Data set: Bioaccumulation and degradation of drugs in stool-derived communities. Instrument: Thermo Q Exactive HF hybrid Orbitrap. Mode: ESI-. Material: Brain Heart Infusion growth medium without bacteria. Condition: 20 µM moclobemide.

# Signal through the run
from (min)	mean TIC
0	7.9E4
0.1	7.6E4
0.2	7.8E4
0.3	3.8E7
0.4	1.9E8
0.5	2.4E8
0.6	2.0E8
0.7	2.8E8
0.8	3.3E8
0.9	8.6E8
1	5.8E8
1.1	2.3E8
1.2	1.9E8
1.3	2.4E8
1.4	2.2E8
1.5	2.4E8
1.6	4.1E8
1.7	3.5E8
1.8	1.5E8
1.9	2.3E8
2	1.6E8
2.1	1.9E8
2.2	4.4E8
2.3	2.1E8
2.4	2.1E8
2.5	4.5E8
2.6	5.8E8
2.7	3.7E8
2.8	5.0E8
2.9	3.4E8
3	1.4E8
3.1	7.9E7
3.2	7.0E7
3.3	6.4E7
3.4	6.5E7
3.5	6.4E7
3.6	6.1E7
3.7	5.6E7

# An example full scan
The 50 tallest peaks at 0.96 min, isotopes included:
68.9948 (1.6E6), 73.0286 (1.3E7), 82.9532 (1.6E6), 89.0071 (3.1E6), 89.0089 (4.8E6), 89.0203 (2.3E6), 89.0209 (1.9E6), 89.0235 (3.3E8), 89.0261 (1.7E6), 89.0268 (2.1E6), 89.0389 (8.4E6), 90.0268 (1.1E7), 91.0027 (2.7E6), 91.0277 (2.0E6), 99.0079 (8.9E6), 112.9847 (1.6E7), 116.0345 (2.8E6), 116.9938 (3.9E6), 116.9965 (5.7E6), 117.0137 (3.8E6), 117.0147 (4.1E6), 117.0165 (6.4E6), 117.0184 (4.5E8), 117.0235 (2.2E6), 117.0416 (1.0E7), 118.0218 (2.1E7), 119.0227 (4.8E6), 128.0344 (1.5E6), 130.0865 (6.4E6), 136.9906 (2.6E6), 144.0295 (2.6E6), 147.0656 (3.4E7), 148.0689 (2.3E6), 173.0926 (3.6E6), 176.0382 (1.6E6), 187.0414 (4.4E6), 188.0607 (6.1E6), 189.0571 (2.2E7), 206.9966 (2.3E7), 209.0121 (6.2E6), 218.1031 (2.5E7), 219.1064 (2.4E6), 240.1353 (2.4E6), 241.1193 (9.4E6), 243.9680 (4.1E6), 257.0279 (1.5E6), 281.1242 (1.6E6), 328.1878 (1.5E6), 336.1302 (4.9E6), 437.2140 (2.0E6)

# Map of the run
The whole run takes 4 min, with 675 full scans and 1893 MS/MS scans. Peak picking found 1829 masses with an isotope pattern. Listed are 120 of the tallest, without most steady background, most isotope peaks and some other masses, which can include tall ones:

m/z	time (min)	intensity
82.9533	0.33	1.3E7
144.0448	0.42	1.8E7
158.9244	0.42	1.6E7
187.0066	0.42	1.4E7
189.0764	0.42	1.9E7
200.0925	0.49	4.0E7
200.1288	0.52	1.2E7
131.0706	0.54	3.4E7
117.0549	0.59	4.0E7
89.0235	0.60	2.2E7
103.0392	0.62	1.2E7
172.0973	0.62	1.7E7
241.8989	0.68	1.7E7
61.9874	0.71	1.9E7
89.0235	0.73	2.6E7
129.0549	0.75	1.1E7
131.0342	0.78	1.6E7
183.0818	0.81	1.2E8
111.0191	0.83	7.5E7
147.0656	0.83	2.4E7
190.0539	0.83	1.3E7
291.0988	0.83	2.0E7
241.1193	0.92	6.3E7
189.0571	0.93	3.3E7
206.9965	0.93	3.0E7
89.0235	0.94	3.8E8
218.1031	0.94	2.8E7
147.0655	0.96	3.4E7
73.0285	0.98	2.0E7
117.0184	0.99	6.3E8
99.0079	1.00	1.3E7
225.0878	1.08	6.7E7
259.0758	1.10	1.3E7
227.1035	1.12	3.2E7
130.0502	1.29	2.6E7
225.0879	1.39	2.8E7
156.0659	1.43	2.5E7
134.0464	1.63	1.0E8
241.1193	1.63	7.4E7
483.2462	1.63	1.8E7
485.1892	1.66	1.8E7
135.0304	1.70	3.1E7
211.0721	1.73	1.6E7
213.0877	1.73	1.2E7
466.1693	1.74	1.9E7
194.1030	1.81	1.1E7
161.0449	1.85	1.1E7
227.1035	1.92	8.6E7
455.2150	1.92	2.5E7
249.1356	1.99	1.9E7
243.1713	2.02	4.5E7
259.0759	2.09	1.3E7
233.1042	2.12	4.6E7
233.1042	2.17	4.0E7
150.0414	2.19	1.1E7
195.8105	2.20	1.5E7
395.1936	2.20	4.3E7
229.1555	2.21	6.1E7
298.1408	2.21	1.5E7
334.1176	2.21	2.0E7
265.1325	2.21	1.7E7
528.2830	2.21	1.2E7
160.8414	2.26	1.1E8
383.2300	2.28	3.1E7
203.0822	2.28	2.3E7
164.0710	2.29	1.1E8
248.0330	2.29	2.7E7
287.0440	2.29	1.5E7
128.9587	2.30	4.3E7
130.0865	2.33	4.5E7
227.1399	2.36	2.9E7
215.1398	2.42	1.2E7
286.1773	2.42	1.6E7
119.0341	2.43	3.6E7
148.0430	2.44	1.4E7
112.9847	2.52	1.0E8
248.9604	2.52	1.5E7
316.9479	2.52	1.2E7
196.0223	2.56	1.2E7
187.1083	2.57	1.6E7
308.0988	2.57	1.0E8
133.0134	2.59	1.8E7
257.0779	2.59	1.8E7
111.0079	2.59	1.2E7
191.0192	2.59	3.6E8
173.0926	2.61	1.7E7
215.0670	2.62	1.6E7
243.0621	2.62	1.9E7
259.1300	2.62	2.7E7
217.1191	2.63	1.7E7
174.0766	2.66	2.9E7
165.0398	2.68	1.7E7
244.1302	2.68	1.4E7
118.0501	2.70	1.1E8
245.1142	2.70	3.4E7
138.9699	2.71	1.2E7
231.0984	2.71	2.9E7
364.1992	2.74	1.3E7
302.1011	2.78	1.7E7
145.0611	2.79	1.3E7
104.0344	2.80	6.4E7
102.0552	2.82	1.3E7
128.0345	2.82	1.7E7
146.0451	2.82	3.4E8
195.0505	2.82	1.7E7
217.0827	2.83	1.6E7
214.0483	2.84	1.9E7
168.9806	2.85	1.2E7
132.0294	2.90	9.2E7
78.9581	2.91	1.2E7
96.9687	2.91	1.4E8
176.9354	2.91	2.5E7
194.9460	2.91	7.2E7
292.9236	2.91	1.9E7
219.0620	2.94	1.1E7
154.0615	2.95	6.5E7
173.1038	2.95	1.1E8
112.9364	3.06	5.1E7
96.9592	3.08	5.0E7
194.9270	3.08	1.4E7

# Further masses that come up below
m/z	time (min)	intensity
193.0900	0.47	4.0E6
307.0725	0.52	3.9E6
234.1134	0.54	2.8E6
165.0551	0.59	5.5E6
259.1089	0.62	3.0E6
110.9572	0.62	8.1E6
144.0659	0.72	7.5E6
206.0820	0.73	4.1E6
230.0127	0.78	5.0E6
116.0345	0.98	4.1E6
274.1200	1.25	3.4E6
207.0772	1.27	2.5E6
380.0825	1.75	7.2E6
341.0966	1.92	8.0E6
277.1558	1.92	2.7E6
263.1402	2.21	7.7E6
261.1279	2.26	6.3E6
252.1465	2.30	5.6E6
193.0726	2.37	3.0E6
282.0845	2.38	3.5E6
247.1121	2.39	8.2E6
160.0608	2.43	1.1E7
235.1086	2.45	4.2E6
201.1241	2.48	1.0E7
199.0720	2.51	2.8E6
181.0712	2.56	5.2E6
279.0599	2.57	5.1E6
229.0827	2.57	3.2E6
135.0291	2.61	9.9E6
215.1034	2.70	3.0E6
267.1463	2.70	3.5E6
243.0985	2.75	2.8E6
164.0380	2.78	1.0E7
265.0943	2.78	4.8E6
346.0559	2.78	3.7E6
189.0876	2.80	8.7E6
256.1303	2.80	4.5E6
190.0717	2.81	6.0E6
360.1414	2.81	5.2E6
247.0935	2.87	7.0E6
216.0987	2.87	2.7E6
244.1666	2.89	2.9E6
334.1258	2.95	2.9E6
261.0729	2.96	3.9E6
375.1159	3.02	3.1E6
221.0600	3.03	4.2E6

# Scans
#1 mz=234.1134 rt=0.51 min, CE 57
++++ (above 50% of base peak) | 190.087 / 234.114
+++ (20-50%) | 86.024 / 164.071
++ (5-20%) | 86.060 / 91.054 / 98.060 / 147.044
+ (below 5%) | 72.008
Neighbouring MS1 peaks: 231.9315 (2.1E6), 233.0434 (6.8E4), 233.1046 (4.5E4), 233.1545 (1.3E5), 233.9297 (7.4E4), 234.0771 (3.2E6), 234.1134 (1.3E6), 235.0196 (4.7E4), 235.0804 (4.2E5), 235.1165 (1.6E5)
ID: [M-H]- of C13H17NO3, probably Phe-C4:0, CCCC(=O)NC(Cc1ccccc1)C(=O)O. Estimated probability 0.75. Class: Carboxylic acids and derivatives. The spectrum may be mixed.
Peak formulas, by exact mass: 86.024 C3H4NO2- (C10H12O lost) | 86.060 C4H8NO- (C9H8O2 lost) | 91.054 C7H7- (C6H9NO3 lost) | 98.060 C5H8NO- (C8H8O2 lost) | 147.044 C9H7O2- (C4H9NO lost) | 164.071 C9H10NO2- (C4H6O lost) | 190.087 C11H12NO2- (C2H4O lost) | 234.114 C13H16NO3- precursor
Candidates for C13H17NO3 [M-H]-, with the chance of each: Phe-C4:0, CCCC(=O)NC(Cc1ccccc1)C(=O)O: 75% | 2-(2-methylpropanoylamino)-3-phenylpropanoic acid, CC(C)C(=O)NC(Cc1ccccc1)C(=O)O: 10% | not listed: 15%

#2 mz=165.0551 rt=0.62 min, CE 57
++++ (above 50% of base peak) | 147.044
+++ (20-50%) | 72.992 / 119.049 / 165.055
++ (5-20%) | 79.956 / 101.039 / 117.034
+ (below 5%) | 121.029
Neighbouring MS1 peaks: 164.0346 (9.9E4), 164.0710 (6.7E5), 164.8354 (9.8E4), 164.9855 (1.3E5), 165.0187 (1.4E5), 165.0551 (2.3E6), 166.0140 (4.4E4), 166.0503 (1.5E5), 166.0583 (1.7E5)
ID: C9H10O3, seen as [M-H]-. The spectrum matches 3-phenyllactic acid, O=C(O)C(O)Cc1ccccc1 (MSI level 2). Class: Phenylpropanoids and polyketides > Phenylpropanoic acids.
Peak formulas, by exact mass: 72.992 C2HO3- (C7H8 lost) | 101.039 C8H5- (CH2O2 + H2O lost) | 117.034 C8H5O- (CH4O2 lost) | 119.049 C8H7O- (CH2O2 lost) | 147.044 C9H7O2- (H2O lost) | 165.055 C9H9O3- precursor

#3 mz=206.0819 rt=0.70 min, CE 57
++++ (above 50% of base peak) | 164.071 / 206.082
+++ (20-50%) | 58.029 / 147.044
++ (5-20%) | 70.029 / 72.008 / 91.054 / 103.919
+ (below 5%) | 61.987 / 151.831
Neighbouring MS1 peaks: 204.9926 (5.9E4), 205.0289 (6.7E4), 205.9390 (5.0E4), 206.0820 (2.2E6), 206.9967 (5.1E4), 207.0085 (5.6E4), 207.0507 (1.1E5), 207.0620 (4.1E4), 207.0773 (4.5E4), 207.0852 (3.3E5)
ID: [M-H]-, C11H13NO3, CC(=O)NC(Cc1ccccc1)C(=O)O, N-acetylphenylalanine [level 2]. Compound class: Organic acids and derivatives > Carboxylic acids and derivatives.
Peak formulas, by exact mass: 58.029 C2H4NO- (C9H8O2 lost) | 70.029 C3H4NO- (C8H8O2 lost) | 72.008 C2H2NO2- (C9H10O lost) | 91.054 C7H7- (C4H5NO3 lost) | 147.044 C9H7O2- (C2H5NO lost) | 164.071 C9H10NO2- (C2H2O lost) | 206.082 C11H12NO3- precursor

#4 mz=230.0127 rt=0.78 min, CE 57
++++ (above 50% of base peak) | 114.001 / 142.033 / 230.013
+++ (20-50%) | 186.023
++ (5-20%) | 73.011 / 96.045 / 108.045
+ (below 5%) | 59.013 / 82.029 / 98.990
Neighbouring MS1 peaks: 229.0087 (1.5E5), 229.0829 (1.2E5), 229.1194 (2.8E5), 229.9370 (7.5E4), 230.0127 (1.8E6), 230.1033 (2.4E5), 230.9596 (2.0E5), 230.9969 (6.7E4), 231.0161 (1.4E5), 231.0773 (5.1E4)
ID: Tentatively O=C(O)C1CSC2(C(=O)O)CCC(=O)N12 (C8H9NO5S, [M-H]-). Estimated probability 0.54. Class: Carboxylic acids and derivatives.
Peak formulas, by exact mass: 59.013 C2H3O2- (C6H5NO3S lost) | 73.011 C3H5S- (C5H3NO5 lost) | 96.045 C5H6NO- (C3H2O4S lost) | 98.990 C4H3OS- (C4H5NO4 lost) | 108.045 C6H6NO- (C2H2O4S lost) | 114.001 C4H4NOS- (C4H4O4 lost) | 142.033 C6H8NOS- (C2O4 lost) | 186.023 C7H8NO3S- (CO2 lost) | 230.013 C8H8NO5S- precursor
Candidates for C8H9NO5S [M-H]-, with the chance of each: O=C(O)C1CSC2(C(=O)O)CCC(=O)N12: 54% | not listed: 46%

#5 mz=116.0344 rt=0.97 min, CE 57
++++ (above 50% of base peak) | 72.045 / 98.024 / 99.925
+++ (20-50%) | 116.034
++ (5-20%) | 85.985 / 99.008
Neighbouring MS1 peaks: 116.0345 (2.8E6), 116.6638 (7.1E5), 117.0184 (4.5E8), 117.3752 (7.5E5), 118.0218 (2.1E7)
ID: Tentatively Succinamic acid, NC(=O)CCC(=O)O (C4H7NO3, [M-H]-). Estimated probability 0.51. Class: Fatty Acyls.
Peak formulas, by exact mass: 72.045 C3H6NO- (CO2 lost) | 98.024 C4H4NO2- (H2O lost) | 99.008 C4H3O3- (NH3 lost) | 116.034 C4H6NO3- precursor
Candidates for C4H7NO3 [M-H]-, with the chance of each: Succinamic acid, NC(=O)CCC(=O)O: 51% | 3-hydroxyoxazinan-6-one, O=C1CCC(O)NO1: 6% | not listed: 43%

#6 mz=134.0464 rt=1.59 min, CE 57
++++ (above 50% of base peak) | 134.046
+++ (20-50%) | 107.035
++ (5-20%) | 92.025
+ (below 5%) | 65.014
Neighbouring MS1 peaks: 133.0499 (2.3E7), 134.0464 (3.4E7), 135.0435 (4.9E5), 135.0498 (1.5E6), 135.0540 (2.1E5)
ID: Tentatively Adenine, Nc1nc[nH]c2ncnc1-2 (C5H5N5, [M-H]-). A better scan would help confirm this. Estimated probability 0.61.
Peak formulas, by exact mass: 65.014 C3HN2- (C2H3N3 lost) | 92.025 C4H2N3- (CH2N2 lost) | 107.035 C4H3N4- (HCN lost) | 134.046 C5H4N5- precursor
Candidates for C5H5N5 [M-H]-, with the chance of each: Adenine, Nc1nc[nH]c2ncnc1-2: 61% | not listed: 39%

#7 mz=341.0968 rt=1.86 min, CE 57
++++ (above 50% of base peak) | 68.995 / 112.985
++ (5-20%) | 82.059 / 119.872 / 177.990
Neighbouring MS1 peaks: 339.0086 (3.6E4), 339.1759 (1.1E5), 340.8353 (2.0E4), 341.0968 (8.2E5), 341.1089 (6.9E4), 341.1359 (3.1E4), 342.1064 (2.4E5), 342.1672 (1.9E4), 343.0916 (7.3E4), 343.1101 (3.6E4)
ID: Likely Pyroglutamylvaline, CC(C)C(NC(=O)C1CCC(=O)N1)C(=O)O or a close isomer (C10H16N2O4, [M+CF3COO]-). Estimated probability 0.79. Class: Carboxylic acids and derivatives. This ion alone may not settle the call.
Peak formulas, by exact mass: 68.995 CF3- | 112.985 C2F3O2-

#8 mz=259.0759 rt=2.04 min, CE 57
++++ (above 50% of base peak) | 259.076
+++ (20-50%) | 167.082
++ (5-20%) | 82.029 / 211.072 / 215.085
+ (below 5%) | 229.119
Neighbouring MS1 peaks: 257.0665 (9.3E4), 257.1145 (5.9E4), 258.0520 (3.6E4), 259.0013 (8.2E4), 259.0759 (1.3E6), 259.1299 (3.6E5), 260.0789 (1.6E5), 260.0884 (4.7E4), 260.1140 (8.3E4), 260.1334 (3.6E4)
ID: Likely PyroGlu-Met, CSCCC(NC(=O)C1CCC(=O)N1)C(=O)O or a close isomer (C10H16N2O4S, [M-H]-). Estimated probability 0.71. Class: Carboxylic acids and derivatives.
Peak formulas, by exact mass: 82.029 C4H4NO- (C6H11NO3S lost) | 167.082 C8H11N2O2- (C2H4O2S lost) | 211.072 C9H11N2O4- (CH4S lost) | 215.085 C9H15N2O2S- (CO2 lost) | 259.076 C10H15N2O4S- precursor

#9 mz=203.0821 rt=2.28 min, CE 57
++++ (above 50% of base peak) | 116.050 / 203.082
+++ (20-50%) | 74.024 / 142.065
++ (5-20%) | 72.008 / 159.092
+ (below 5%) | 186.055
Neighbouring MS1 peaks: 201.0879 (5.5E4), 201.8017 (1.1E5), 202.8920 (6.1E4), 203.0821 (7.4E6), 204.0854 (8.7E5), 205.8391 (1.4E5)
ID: Neutral formula C11H12N2O2 ([M-H]-); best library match Tryptophan, SMILES NC(Cc1c[nH]c2ccccc12)C(=O)O. Class: Organoheterocyclic compounds / Indoles and derivatives.
Peak formulas, by exact mass: 72.008 C2H2NO2- (C9H9N lost) | 74.024 C2H4NO2- glycinate | 116.050 C8H6N- (C3H5NO2 lost) | 142.065 C10H8N- (CH3NO2 lost) | 159.092 C10H11N2- (CO2 lost) | 186.055 C11H8NO2- (NH3 lost) | 203.082 C11H11N2O2- precursor

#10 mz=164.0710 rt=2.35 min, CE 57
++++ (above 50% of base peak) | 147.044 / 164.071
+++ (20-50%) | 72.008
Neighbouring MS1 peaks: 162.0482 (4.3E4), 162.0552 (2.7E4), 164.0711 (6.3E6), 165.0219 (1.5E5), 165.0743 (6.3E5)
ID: C9H11NO2, seen as [M-H]-; assigned to Phenylalanine, NC(Cc1ccccc1)C(=O)O. Estimated probability 0.97. Class: Carboxylic acids and derivatives.
Peak formulas, by exact mass: 72.008 C2H2NO2- (C7H8 lost) | 147.044 C9H7O2- (NH3 lost) | 164.071 C9H10NO2- precursor
Candidates for C9H11NO2 [M-H]-, with the chance of each: Phenylalanine, NC(Cc1ccccc1)C(=O)O: 97% | not listed: 3%

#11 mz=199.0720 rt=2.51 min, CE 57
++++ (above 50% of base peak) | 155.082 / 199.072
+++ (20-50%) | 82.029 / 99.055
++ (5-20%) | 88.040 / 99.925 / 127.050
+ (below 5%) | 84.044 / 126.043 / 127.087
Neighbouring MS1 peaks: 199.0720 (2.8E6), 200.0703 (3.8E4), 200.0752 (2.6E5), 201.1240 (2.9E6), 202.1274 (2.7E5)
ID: Likely 2-[[(2S)-5-oxopyrrolidine-2-carbonyl]amino]propanoic acid, CC(NC(=O)C1CCC(=O)N1)C(=O)O or a close isomer (C8H12N2O4, [M-H]-). Estimated probability 0.73. Class: Carboxylic acids and derivatives.
Peak formulas, by exact mass: 82.029 C4H4NO- (C4H7NO3 lost) | 84.044 C4H6NO- (C4H5NO3 lost) | 88.040 C3H6NO2- (C5H5NO2 lost) | 99.055 C4H7N2O- (C4H4O3 lost) | 127.050 C5H7N2O2- (C3H4O2 lost) | 127.087 C6H11N2O- (C2O3 lost) | 155.082 C7H11N2O2- (CO2 lost) | 199.072 C8H11N2O4- precursor

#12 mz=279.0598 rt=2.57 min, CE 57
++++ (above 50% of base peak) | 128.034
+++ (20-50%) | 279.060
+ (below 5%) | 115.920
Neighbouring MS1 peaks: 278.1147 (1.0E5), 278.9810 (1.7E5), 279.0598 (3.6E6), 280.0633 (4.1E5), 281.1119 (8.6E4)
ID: [M+Na-2H]- of C10H14N2O6; a weak lead is PyroGlu-Glu, O=C(O)CCC(NC(=O)C1CCC(=O)N1)C(=O)O or something close to it. Estimated probability 0.65. Class: Carboxylic acids and derivatives. This ion alone may not settle the call.
Peak formulas, by exact mass: 128.034 C5H6NO3- (C5H6NNaO3 lost) | 279.060 C10H12N2NaO6- precursor

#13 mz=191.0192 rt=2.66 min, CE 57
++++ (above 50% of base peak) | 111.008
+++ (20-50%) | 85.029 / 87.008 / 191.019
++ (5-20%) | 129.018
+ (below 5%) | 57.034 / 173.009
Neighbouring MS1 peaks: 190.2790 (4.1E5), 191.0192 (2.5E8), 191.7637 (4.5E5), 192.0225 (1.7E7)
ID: [M-H]- of Citric acid (C6H8O7); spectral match. O=C(O)CC(O)(CC(=O)O)C(=O)O. Belongs to Organic acids and derivatives / Carboxylic acids and derivatives.
Peak formulas, by exact mass: 57.034 C3H5O- (C3H2O6 lost) | 85.029 C4H5O2- (C2H2O5 lost) | 87.008 C3H3O3- (C3H4O4 lost) | 111.008 C5H3O3- (CH4O4 lost) | 129.018 C5H5O4- (CH2O3 lost) | 173.009 C6H5O6- (H2O lost) | 191.019 C6H7O7- precursor

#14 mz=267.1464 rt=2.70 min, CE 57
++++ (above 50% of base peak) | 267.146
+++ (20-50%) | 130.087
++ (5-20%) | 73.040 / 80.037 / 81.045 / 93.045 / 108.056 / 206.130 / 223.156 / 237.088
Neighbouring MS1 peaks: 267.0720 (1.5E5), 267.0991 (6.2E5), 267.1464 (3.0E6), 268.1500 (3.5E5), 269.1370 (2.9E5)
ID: [M-H]- of C12H20N4O3; a weak lead is Histidinyl-Leucine, CC(C)CC(NC(=O)C(N)Cc1c[nH]cn1)C(=O)O or something close to it. Estimated probability 0.58. Class: Carboxylic acids and derivatives.
Peak formulas, by exact mass: 73.040 C2H5N2O- (C10H14N2O2 lost) | 81.045 C4H5N2- (C8H14N2O3 lost) | 93.045 C5H5N2- (C7H14N2O3 lost) | 108.056 C5H6N3- (C7H13NO3 lost) | 130.087 C6H12NO2- (C6H7N3O lost) | 206.130 C11H16N3O- (CH3NO2 lost) | 223.156 C11H19N4O- (CO2 lost) | 267.146 C12H19N4O3- precursor
Candidates for C12H20N4O3 [M-H]-, with the chance of each: Histidinyl-Leucine, CC(C)CC(NC(=O)C(N)Cc1c[nH]cn1)C(=O)O: 26% | Histidinyl-Isoleucine, CCC(C)C(NC(=O)C(N)Cc1c[nH]cn1)C(=O)O: 16% | not listed: 58%

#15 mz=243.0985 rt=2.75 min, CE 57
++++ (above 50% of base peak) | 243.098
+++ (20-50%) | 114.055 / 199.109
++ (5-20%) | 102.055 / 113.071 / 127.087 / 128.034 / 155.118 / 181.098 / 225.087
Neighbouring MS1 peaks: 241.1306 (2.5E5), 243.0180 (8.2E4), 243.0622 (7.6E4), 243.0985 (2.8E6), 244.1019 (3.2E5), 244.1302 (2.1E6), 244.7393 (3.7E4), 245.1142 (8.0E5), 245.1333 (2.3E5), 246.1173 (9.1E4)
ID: [M-H]- of C10H16N2O5; a weak lead is Prolylglutamic acid, O=C(O)CCC(NC(=O)C1CCCN1)C(=O)O or something close to it. Estimated probability 0.60. Class: Carboxylic acids and derivatives.
Peak formulas, by exact mass: 102.055 C4H8NO2- (C6H7NO3 lost) | 113.071 C5H9N2O- (C5H6O4 lost) | 114.055 C5H8NO2- (C5H7NO3 lost) | 127.087 C6H11N2O- (C4H4O4 lost) | 128.034 C5H6NO3- (C5H9NO2 lost) | 155.118 C8H15N2O- (C2O4 lost) | 181.098 C9H13N2O2- (CH2O3 lost) | 199.109 C9H15N2O3- (CO2 lost) | 225.087 C10H13N2O4- (H2O lost) | 243.098 C10H15N2O5- precursor

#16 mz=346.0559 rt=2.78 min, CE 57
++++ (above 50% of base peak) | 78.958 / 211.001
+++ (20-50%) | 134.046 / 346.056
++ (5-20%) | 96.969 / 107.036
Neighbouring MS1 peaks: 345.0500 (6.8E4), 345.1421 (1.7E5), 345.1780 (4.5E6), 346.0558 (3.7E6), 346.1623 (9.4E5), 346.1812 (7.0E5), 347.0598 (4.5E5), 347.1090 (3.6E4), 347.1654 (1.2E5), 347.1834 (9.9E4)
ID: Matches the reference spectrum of 3'-AMP. Formula C10H14N5O7P, ion [M-H]-, structure OC1C(OP(=O)(O)O)C(CO)OC1n1cnc2c(N)ncnc21. (Nucleosides, nucleotides, and analogues / Ribonucleoside 3'-phosphates).
Peak formulas, by exact mass: 78.958 O3P- metaphosphate | 96.969 H2O4P- dihydrogen phosphate | 346.056 C10H13N5O7P- precursor

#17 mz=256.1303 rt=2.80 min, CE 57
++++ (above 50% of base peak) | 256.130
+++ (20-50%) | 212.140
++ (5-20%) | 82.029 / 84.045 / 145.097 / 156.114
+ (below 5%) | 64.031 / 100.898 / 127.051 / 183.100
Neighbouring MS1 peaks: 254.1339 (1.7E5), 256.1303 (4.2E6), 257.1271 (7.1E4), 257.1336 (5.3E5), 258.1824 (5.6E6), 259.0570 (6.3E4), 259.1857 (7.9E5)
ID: Likely PyroGlu-Lys, NCCCCC(NC(=O)C1CCC(=O)N1)C(=O)O or a close isomer (C11H19N3O4, [M-H]-). Estimated probability 0.70. Class: Carboxylic acids and derivatives.
Peak formulas, by exact mass: 82.029 C4H4NO- (C7H14N2O3 lost) | 84.045 C4H6NO- (C7H12N2O3 lost) | 127.051 C5H7N2O2- (C6H11NO2 lost) | 145.097 C6H13N2O2- (C5H5NO2 lost) | 156.114 C7H14N3O- (C4H4O3 lost) | 212.140 C10H18N3O2- (CO2 lost) | 256.130 C11H18N3O4- precursor

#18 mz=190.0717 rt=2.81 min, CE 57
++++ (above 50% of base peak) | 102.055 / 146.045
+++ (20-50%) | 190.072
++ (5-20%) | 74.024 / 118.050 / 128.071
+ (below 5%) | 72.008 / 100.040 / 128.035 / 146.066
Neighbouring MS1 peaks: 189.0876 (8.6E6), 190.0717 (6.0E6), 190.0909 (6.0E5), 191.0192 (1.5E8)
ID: Tentatively N-lactoylthreonine, CC(O)C(=O)NC(C(=O)O)C(C)O (C7H13NO5, [M-H]-). Estimated probability 0.64. Class: Carboxylic acids and derivatives.
Peak formulas, by exact mass: 74.024 C2H4NO2- (C5H8O3 lost) | 100.040 C4H6NO2- (C3H6O3 lost) | 102.055 C4H8NO2- (C3H4O3 lost) | 118.050 C4H8NO3- (C3H4O2 lost) | 128.035 C5H6NO3- (C2H6O2 lost) | 128.071 C6H10NO2- (CH2O3 lost) | 146.045 C5H8NO4- (C2H4O lost) | 190.072 C7H12NO5- precursor
Candidates for C7H13NO5 [M-H]-, with the chance of each: N-lactoylthreonine, CC(O)C(=O)NC(C(=O)O)C(C)O: 64% | not listed: 36%

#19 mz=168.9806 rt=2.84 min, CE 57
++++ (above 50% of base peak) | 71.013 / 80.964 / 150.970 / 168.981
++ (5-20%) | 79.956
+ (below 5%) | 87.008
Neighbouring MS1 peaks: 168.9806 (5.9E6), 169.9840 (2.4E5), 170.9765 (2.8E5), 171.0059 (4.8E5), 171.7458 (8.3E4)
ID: [M-H]- of C3H6O6S, probably 3-sulfolactic acid, O=C(O)C(O)CS(=O)(=O)O. Estimated probability 0.77.
Peak formulas, by exact mass: 71.013 C3H3O2- (H2O4S lost) | 80.964 HO3S- (C3H4O3 lost) | 87.008 C3H3O3- (H2O3S lost) | 150.970 C3H3O5S- (H2O lost) | 168.981 C3H5O6S- precursor
Candidates for C3H6O6S [M-H]-, with the chance of each: 3-sulfolactic acid, O=C(O)C(O)CS(=O)(=O)O: 77% | not listed: 23%

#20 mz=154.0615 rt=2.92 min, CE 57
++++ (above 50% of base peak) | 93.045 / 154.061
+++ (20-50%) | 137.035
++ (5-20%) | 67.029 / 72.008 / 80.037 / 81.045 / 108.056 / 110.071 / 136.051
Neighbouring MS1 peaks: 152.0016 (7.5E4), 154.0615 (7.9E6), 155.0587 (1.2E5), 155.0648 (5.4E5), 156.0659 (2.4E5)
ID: Level 2: histidine | C6H9N3O2 | [M-H]- | NC(Cc1cnc[nH]1)C(=O)O. (Organic acids and derivatives / Carboxylic acids and derivatives).
Peak formulas, by exact mass: 67.029 C3H3N2- (C3H5NO2 lost) | 72.008 C2H2NO2- (C4H6N2 lost) | 81.045 C4H5N2- (C2H3NO2 lost) | 93.045 C5H5N2- (CH3NO2 lost) | 108.056 C5H6N3- (CH2O2 lost) | 110.071 C5H8N3- (CO2 lost) | 136.051 C6H6N3O- (H2O lost) | 137.035 C6H5N2O2- (NH3 lost) | 154.061 C6H8N3O2- precursor

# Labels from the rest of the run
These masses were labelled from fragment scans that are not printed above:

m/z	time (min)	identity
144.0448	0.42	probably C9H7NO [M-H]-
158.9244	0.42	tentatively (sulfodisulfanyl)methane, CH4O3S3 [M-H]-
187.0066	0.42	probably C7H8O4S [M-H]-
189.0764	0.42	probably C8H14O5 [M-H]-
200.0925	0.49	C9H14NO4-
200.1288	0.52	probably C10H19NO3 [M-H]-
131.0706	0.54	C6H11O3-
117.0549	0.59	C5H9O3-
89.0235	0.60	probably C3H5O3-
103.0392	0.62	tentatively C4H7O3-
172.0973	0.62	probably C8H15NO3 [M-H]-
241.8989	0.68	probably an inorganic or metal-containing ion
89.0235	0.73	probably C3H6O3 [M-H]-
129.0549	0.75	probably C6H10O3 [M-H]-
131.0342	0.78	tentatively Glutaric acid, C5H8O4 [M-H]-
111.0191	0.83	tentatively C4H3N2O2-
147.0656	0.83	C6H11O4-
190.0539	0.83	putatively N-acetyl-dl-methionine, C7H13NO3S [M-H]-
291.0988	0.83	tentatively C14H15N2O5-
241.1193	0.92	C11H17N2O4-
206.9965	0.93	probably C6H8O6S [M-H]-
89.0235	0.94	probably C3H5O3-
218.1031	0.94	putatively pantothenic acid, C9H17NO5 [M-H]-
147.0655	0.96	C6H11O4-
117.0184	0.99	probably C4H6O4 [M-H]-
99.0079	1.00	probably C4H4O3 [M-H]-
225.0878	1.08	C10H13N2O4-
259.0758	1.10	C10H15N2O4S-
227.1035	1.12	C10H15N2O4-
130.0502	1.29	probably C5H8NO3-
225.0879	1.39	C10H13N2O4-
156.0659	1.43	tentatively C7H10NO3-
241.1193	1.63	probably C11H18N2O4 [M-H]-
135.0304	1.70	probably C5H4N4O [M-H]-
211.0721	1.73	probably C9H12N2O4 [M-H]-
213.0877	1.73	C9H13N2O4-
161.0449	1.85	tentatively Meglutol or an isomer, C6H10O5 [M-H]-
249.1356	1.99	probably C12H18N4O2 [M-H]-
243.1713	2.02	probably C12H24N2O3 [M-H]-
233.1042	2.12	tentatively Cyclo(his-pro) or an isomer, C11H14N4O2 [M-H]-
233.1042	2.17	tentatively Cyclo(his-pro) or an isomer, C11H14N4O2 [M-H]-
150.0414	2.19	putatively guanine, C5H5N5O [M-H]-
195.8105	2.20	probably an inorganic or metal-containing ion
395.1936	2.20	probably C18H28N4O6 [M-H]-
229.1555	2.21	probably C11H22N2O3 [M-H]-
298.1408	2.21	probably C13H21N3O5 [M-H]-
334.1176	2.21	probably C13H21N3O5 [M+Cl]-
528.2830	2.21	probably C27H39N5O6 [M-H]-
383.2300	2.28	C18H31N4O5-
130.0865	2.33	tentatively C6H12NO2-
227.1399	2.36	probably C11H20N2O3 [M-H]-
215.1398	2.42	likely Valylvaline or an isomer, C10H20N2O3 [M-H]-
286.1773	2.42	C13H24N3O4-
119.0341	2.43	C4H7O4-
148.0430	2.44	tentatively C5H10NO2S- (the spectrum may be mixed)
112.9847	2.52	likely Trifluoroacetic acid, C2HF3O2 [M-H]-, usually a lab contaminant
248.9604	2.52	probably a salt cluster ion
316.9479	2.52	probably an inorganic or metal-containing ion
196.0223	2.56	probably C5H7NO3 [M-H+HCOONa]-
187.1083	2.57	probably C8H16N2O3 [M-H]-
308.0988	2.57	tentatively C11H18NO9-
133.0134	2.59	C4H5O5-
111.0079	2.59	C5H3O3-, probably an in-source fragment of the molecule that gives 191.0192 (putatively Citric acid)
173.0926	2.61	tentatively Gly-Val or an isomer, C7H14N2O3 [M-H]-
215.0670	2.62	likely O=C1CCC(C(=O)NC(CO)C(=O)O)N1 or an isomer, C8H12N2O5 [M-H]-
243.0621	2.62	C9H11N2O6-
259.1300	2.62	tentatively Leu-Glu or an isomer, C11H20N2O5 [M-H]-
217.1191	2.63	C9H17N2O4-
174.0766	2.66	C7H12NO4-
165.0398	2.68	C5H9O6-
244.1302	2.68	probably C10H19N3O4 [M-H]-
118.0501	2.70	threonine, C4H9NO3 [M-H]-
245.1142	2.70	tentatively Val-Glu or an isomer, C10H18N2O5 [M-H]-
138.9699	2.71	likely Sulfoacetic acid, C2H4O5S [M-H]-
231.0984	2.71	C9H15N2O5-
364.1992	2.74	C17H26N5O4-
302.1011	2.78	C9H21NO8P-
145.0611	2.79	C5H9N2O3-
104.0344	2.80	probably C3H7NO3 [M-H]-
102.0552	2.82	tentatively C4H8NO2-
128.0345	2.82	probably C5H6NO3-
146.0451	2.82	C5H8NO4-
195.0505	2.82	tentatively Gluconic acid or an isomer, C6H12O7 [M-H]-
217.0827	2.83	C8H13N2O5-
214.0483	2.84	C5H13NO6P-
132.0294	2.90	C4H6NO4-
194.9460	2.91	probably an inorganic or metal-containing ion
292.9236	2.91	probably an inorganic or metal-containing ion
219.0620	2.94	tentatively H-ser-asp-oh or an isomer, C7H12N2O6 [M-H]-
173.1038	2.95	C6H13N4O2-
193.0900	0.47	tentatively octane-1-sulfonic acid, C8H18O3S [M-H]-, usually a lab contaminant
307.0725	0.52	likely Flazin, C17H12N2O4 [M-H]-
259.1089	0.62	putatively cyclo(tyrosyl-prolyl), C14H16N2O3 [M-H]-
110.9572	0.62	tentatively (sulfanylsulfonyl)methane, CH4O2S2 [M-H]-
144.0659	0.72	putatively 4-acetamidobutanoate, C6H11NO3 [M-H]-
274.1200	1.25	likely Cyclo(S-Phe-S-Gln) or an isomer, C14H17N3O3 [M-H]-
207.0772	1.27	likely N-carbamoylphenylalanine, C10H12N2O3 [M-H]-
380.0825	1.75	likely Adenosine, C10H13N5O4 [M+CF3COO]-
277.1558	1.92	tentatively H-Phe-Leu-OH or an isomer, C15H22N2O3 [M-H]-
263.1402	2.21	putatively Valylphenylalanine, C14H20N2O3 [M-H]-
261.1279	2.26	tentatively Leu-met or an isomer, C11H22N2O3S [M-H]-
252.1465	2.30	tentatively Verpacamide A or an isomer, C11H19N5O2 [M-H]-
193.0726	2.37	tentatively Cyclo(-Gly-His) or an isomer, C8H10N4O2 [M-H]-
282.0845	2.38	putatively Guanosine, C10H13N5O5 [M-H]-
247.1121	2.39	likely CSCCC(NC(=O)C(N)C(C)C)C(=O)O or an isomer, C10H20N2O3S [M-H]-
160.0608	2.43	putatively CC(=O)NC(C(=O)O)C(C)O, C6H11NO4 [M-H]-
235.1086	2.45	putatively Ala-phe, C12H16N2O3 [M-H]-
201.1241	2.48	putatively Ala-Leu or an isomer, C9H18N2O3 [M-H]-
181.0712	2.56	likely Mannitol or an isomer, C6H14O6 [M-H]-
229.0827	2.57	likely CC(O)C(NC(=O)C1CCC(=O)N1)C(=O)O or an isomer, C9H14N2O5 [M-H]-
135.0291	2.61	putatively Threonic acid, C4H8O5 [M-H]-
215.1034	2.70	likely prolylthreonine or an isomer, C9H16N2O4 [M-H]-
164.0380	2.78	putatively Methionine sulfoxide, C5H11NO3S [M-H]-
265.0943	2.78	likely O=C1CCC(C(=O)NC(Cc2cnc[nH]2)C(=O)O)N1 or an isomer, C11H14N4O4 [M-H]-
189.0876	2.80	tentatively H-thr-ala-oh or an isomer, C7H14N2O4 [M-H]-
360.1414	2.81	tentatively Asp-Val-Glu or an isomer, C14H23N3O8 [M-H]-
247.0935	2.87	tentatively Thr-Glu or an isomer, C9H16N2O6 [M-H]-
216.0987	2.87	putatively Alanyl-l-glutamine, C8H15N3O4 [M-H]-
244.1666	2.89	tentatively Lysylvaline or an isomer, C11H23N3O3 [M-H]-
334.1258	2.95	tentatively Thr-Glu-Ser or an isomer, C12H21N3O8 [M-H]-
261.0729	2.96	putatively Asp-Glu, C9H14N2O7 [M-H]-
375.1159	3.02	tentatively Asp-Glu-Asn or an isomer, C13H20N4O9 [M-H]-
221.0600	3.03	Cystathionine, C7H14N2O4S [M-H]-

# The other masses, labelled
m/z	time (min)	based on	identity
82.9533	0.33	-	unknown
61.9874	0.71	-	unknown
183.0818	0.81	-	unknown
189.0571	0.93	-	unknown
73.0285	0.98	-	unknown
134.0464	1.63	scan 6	tentatively Adenine, C5H5N5 [M-H]-
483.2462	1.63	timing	probably [2M-H]- of the molecule that gives 241.1193 (C11H18N2O4)
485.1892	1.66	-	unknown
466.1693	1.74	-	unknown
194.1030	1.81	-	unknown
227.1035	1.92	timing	probably [M-H]- of the molecule that gives 341.0966 (likely Pyroglutamylvaline or an isomer)
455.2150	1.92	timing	probably [2M-H]- of the molecule that gives 341.0966 (likely Pyroglutamylvaline or an isomer)
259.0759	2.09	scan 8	likely PyroGlu-Met or an isomer, C10H16N2O4S [M-H]-
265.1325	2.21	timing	probably [M+Cl]- of the molecule that gives 229.1555 (C11H22N2O3)
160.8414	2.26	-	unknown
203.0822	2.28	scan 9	putatively Tryptophan, C11H12N2O2 [M-H]-
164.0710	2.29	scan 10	Phenylalanine, C9H11NO2 [M-H]-
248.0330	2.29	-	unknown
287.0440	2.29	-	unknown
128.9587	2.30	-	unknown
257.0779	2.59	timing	probably [M-H]- of the molecule that gives 279.0599 (tentatively PyroGlu-Glu or an isomer)
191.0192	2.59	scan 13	putatively Citric acid, C6H8O7 [M-H]-
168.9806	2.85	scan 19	likely 3-sulfolactic acid, C3H6O6S [M-H]-
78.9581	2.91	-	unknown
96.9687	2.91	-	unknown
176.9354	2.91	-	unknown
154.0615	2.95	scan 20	putatively histidine, C6H9N3O2 [M-H]-
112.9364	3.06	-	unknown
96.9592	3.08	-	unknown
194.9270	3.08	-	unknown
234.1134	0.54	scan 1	likely Phe-C4:0, C13H17NO3 [M-H]- (the spectrum may be mixed)
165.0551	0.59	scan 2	putatively 3-phenyllactic acid, C9H10O3 [M-H]-
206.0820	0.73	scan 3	putatively N-acetylphenylalanine, C11H13NO3 [M-H]-
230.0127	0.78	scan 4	tentatively O=C(O)C1CSC2(C(=O)O)CCC(=O)N12, C8H9NO5S [M-H]-
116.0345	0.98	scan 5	tentatively Succinamic acid, C4H7NO3 [M-H]-
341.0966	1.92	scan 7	likely Pyroglutamylvaline or an isomer, C10H16N2O4 [M+CF3COO]-
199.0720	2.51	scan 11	likely 2-[[(2S)-5-oxopyrrolidine-2-carbonyl]amino]propanoic acid or an isomer, C8H12N2O4 [M-H]-
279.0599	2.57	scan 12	tentatively PyroGlu-Glu or an isomer, C10H14N2O6 [M+Na-2H]-
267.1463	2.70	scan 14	tentatively Histidinyl-Leucine or an isomer, C12H20N4O3 [M-H]-
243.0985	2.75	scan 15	tentatively Prolylglutamic acid or an isomer, C10H16N2O5 [M-H]-
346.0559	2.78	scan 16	putatively 3'-AMP, C10H14N5O7P [M-H]-
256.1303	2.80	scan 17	likely PyroGlu-Lys or an isomer, C11H19N3O4 [M-H]-
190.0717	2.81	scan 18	tentatively N-lactoylthreonine, C7H13NO5 [M-H]-

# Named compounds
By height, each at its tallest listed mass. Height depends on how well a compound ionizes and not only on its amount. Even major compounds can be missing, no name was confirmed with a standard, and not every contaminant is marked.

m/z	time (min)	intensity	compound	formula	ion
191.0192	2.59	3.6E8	putatively Citric acid	C6H8O7	[M-H]-
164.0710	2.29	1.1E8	Phenylalanine	C9H11NO2	[M-H]-
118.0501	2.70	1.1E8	threonine	C4H9NO3	[M-H]-
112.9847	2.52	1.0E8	likely Trifluoroacetic acid, usually a lab contaminant	C2HF3O2	[M-H]-
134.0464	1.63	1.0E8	tentatively Adenine	C5H5N5	[M-H]-
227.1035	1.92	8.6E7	likely Pyroglutamylvaline or an isomer	C10H16N2O4	probably [M-H]-
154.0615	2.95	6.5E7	putatively histidine	C6H9N3O2	[M-H]-
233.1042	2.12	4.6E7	tentatively Cyclo(his-pro) or an isomer	C11H14N4O2	[M-H]-
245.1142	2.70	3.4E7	tentatively Val-Glu or an isomer	C10H18N2O5	[M-H]-
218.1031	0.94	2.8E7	putatively pantothenic acid	C9H17NO5	[M-H]-
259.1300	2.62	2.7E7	tentatively Leu-Glu or an isomer	C11H20N2O5	[M-H]-
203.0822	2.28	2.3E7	putatively Tryptophan	C11H12N2O2	[M-H]-
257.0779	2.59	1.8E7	tentatively PyroGlu-Glu or an isomer	C10H14N2O6	probably [M-H]-
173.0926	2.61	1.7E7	tentatively Gly-Val or an isomer	C7H14N2O3	[M-H]-
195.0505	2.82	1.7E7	tentatively Gluconic acid or an isomer	C6H12O7	[M-H]-
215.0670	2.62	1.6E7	likely O=C1CCC(C(=O)NC(CO)C(=O)O)N1 or an isomer	C8H12N2O5	[M-H]-
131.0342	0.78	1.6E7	tentatively Glutaric acid	C5H8O4	[M-H]-
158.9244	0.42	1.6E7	tentatively (sulfodisulfanyl)methane	CH4O3S3	[M-H]-
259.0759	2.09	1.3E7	likely PyroGlu-Met or an isomer	C10H16N2O4S	[M-H]-
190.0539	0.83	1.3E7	putatively N-acetyl-dl-methionine	C7H13NO3S	[M-H]-
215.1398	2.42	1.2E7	likely Valylvaline or an isomer	C10H20N2O3	[M-H]-
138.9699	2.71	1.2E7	likely Sulfoacetic acid	C2H4O5S	[M-H]-
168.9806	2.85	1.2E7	likely 3-sulfolactic acid	C3H6O6S	[M-H]-
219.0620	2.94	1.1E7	tentatively H-ser-asp-oh or an isomer	C7H12N2O6	[M-H]-
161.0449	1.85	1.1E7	tentatively Meglutol or an isomer	C6H10O5	[M-H]-
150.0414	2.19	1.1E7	putatively guanine	C5H5N5O	[M-H]-
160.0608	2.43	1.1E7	putatively CC(=O)NC(C(=O)O)C(C)O	C6H11NO4	[M-H]-
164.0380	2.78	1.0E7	putatively Methionine sulfoxide	C5H11NO3S	[M-H]-
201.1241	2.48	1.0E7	putatively Ala-Leu or an isomer	C9H18N2O3	[M-H]-
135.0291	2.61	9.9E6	putatively Threonic acid	C4H8O5	[M-H]-
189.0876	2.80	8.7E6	tentatively H-thr-ala-oh or an isomer	C7H14N2O4	[M-H]-
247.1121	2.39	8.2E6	likely CSCCC(NC(=O)C(N)C(C)C)C(=O)O or an isomer	C10H20N2O3S	[M-H]-
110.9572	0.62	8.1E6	tentatively (sulfanylsulfonyl)methane	CH4O2S2	[M-H]-
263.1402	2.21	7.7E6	putatively Valylphenylalanine	C14H20N2O3	[M-H]-
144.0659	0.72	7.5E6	putatively 4-acetamidobutanoate	C6H11NO3	[M-H]-
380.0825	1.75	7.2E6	likely Adenosine	C10H13N5O4	[M+CF3COO]-
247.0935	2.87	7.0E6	tentatively Thr-Glu or an isomer	C9H16N2O6	[M-H]-
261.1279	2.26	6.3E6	tentatively Leu-met or an isomer	C11H22N2O3S	[M-H]-
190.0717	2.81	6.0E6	tentatively N-lactoylthreonine	C7H13NO5	[M-H]-
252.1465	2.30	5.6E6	tentatively Verpacamide A or an isomer	C11H19N5O2	[M-H]-
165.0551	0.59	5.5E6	putatively 3-phenyllactic acid	C9H10O3	[M-H]-
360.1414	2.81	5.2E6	tentatively Asp-Val-Glu or an isomer	C14H23N3O8	[M-H]-
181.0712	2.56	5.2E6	likely Mannitol or an isomer	C6H14O6	[M-H]-
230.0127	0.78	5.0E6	tentatively O=C(O)C1CSC2(C(=O)O)CCC(=O)N12	C8H9NO5S	[M-H]-
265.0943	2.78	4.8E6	likely O=C1CCC(C(=O)NC(Cc2cnc[nH]2)C(=O)O)N1 or an isomer	C11H14N4O4	[M-H]-
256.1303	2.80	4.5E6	likely PyroGlu-Lys or an isomer	C11H19N3O4	[M-H]-
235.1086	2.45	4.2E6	putatively Ala-phe	C12H16N2O3	[M-H]-
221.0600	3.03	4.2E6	Cystathionine	C7H14N2O4S	[M-H]-
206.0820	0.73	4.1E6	putatively N-acetylphenylalanine	C11H13NO3	[M-H]-
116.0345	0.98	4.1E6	tentatively Succinamic acid	C4H7NO3	[M-H]-
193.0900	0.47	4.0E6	tentatively octane-1-sulfonic acid, usually a lab contaminant	C8H18O3S	[M-H]-
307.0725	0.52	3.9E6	likely Flazin	C17H12N2O4	[M-H]-
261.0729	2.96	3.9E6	putatively Asp-Glu	C9H14N2O7	[M-H]-
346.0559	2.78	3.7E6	putatively 3'-AMP	C10H14N5O7P	[M-H]-
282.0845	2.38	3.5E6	putatively Guanosine	C10H13N5O5	[M-H]-
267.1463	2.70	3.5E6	tentatively Histidinyl-Leucine or an isomer	C12H20N4O3	[M-H]-
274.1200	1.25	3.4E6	likely Cyclo(S-Phe-S-Gln) or an isomer	C14H17N3O3	[M-H]-
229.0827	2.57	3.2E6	likely CC(O)C(NC(=O)C1CCC(=O)N1)C(=O)O or an isomer	C9H14N2O5	[M-H]-
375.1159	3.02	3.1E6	tentatively Asp-Glu-Asn or an isomer	C13H20N4O9	[M-H]-
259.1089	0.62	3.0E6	putatively cyclo(tyrosyl-prolyl)	C14H16N2O3	[M-H]-
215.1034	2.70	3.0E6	likely prolylthreonine or an isomer	C9H16N2O4	[M-H]-
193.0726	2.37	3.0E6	tentatively Cyclo(-Gly-His) or an isomer	C8H10N4O2	[M-H]-
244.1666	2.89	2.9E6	tentatively Lysylvaline or an isomer	C11H23N3O3	[M-H]-
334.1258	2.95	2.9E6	tentatively Thr-Glu-Ser or an isomer	C12H21N3O8	[M-H]-
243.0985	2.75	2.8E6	tentatively Prolylglutamic acid or an isomer	C10H16N2O5	[M-H]-
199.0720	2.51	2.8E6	likely 2-[[(2S)-5-oxopyrrolidine-2-carbonyl]amino]propanoic acid or an isomer	C8H12N2O4	[M-H]-
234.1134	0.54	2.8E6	likely Phe-C4:0 (the spectrum may be mixed)	C13H17NO3	[M-H]-
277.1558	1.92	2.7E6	tentatively H-Phe-Leu-OH or an isomer	C15H22N2O3	[M-H]-
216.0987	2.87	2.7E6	putatively Alanyl-l-glutamine	C8H15N3O4	[M-H]-
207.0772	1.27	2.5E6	likely N-carbamoylphenylalanine	C10H12N2O3	[M-H]-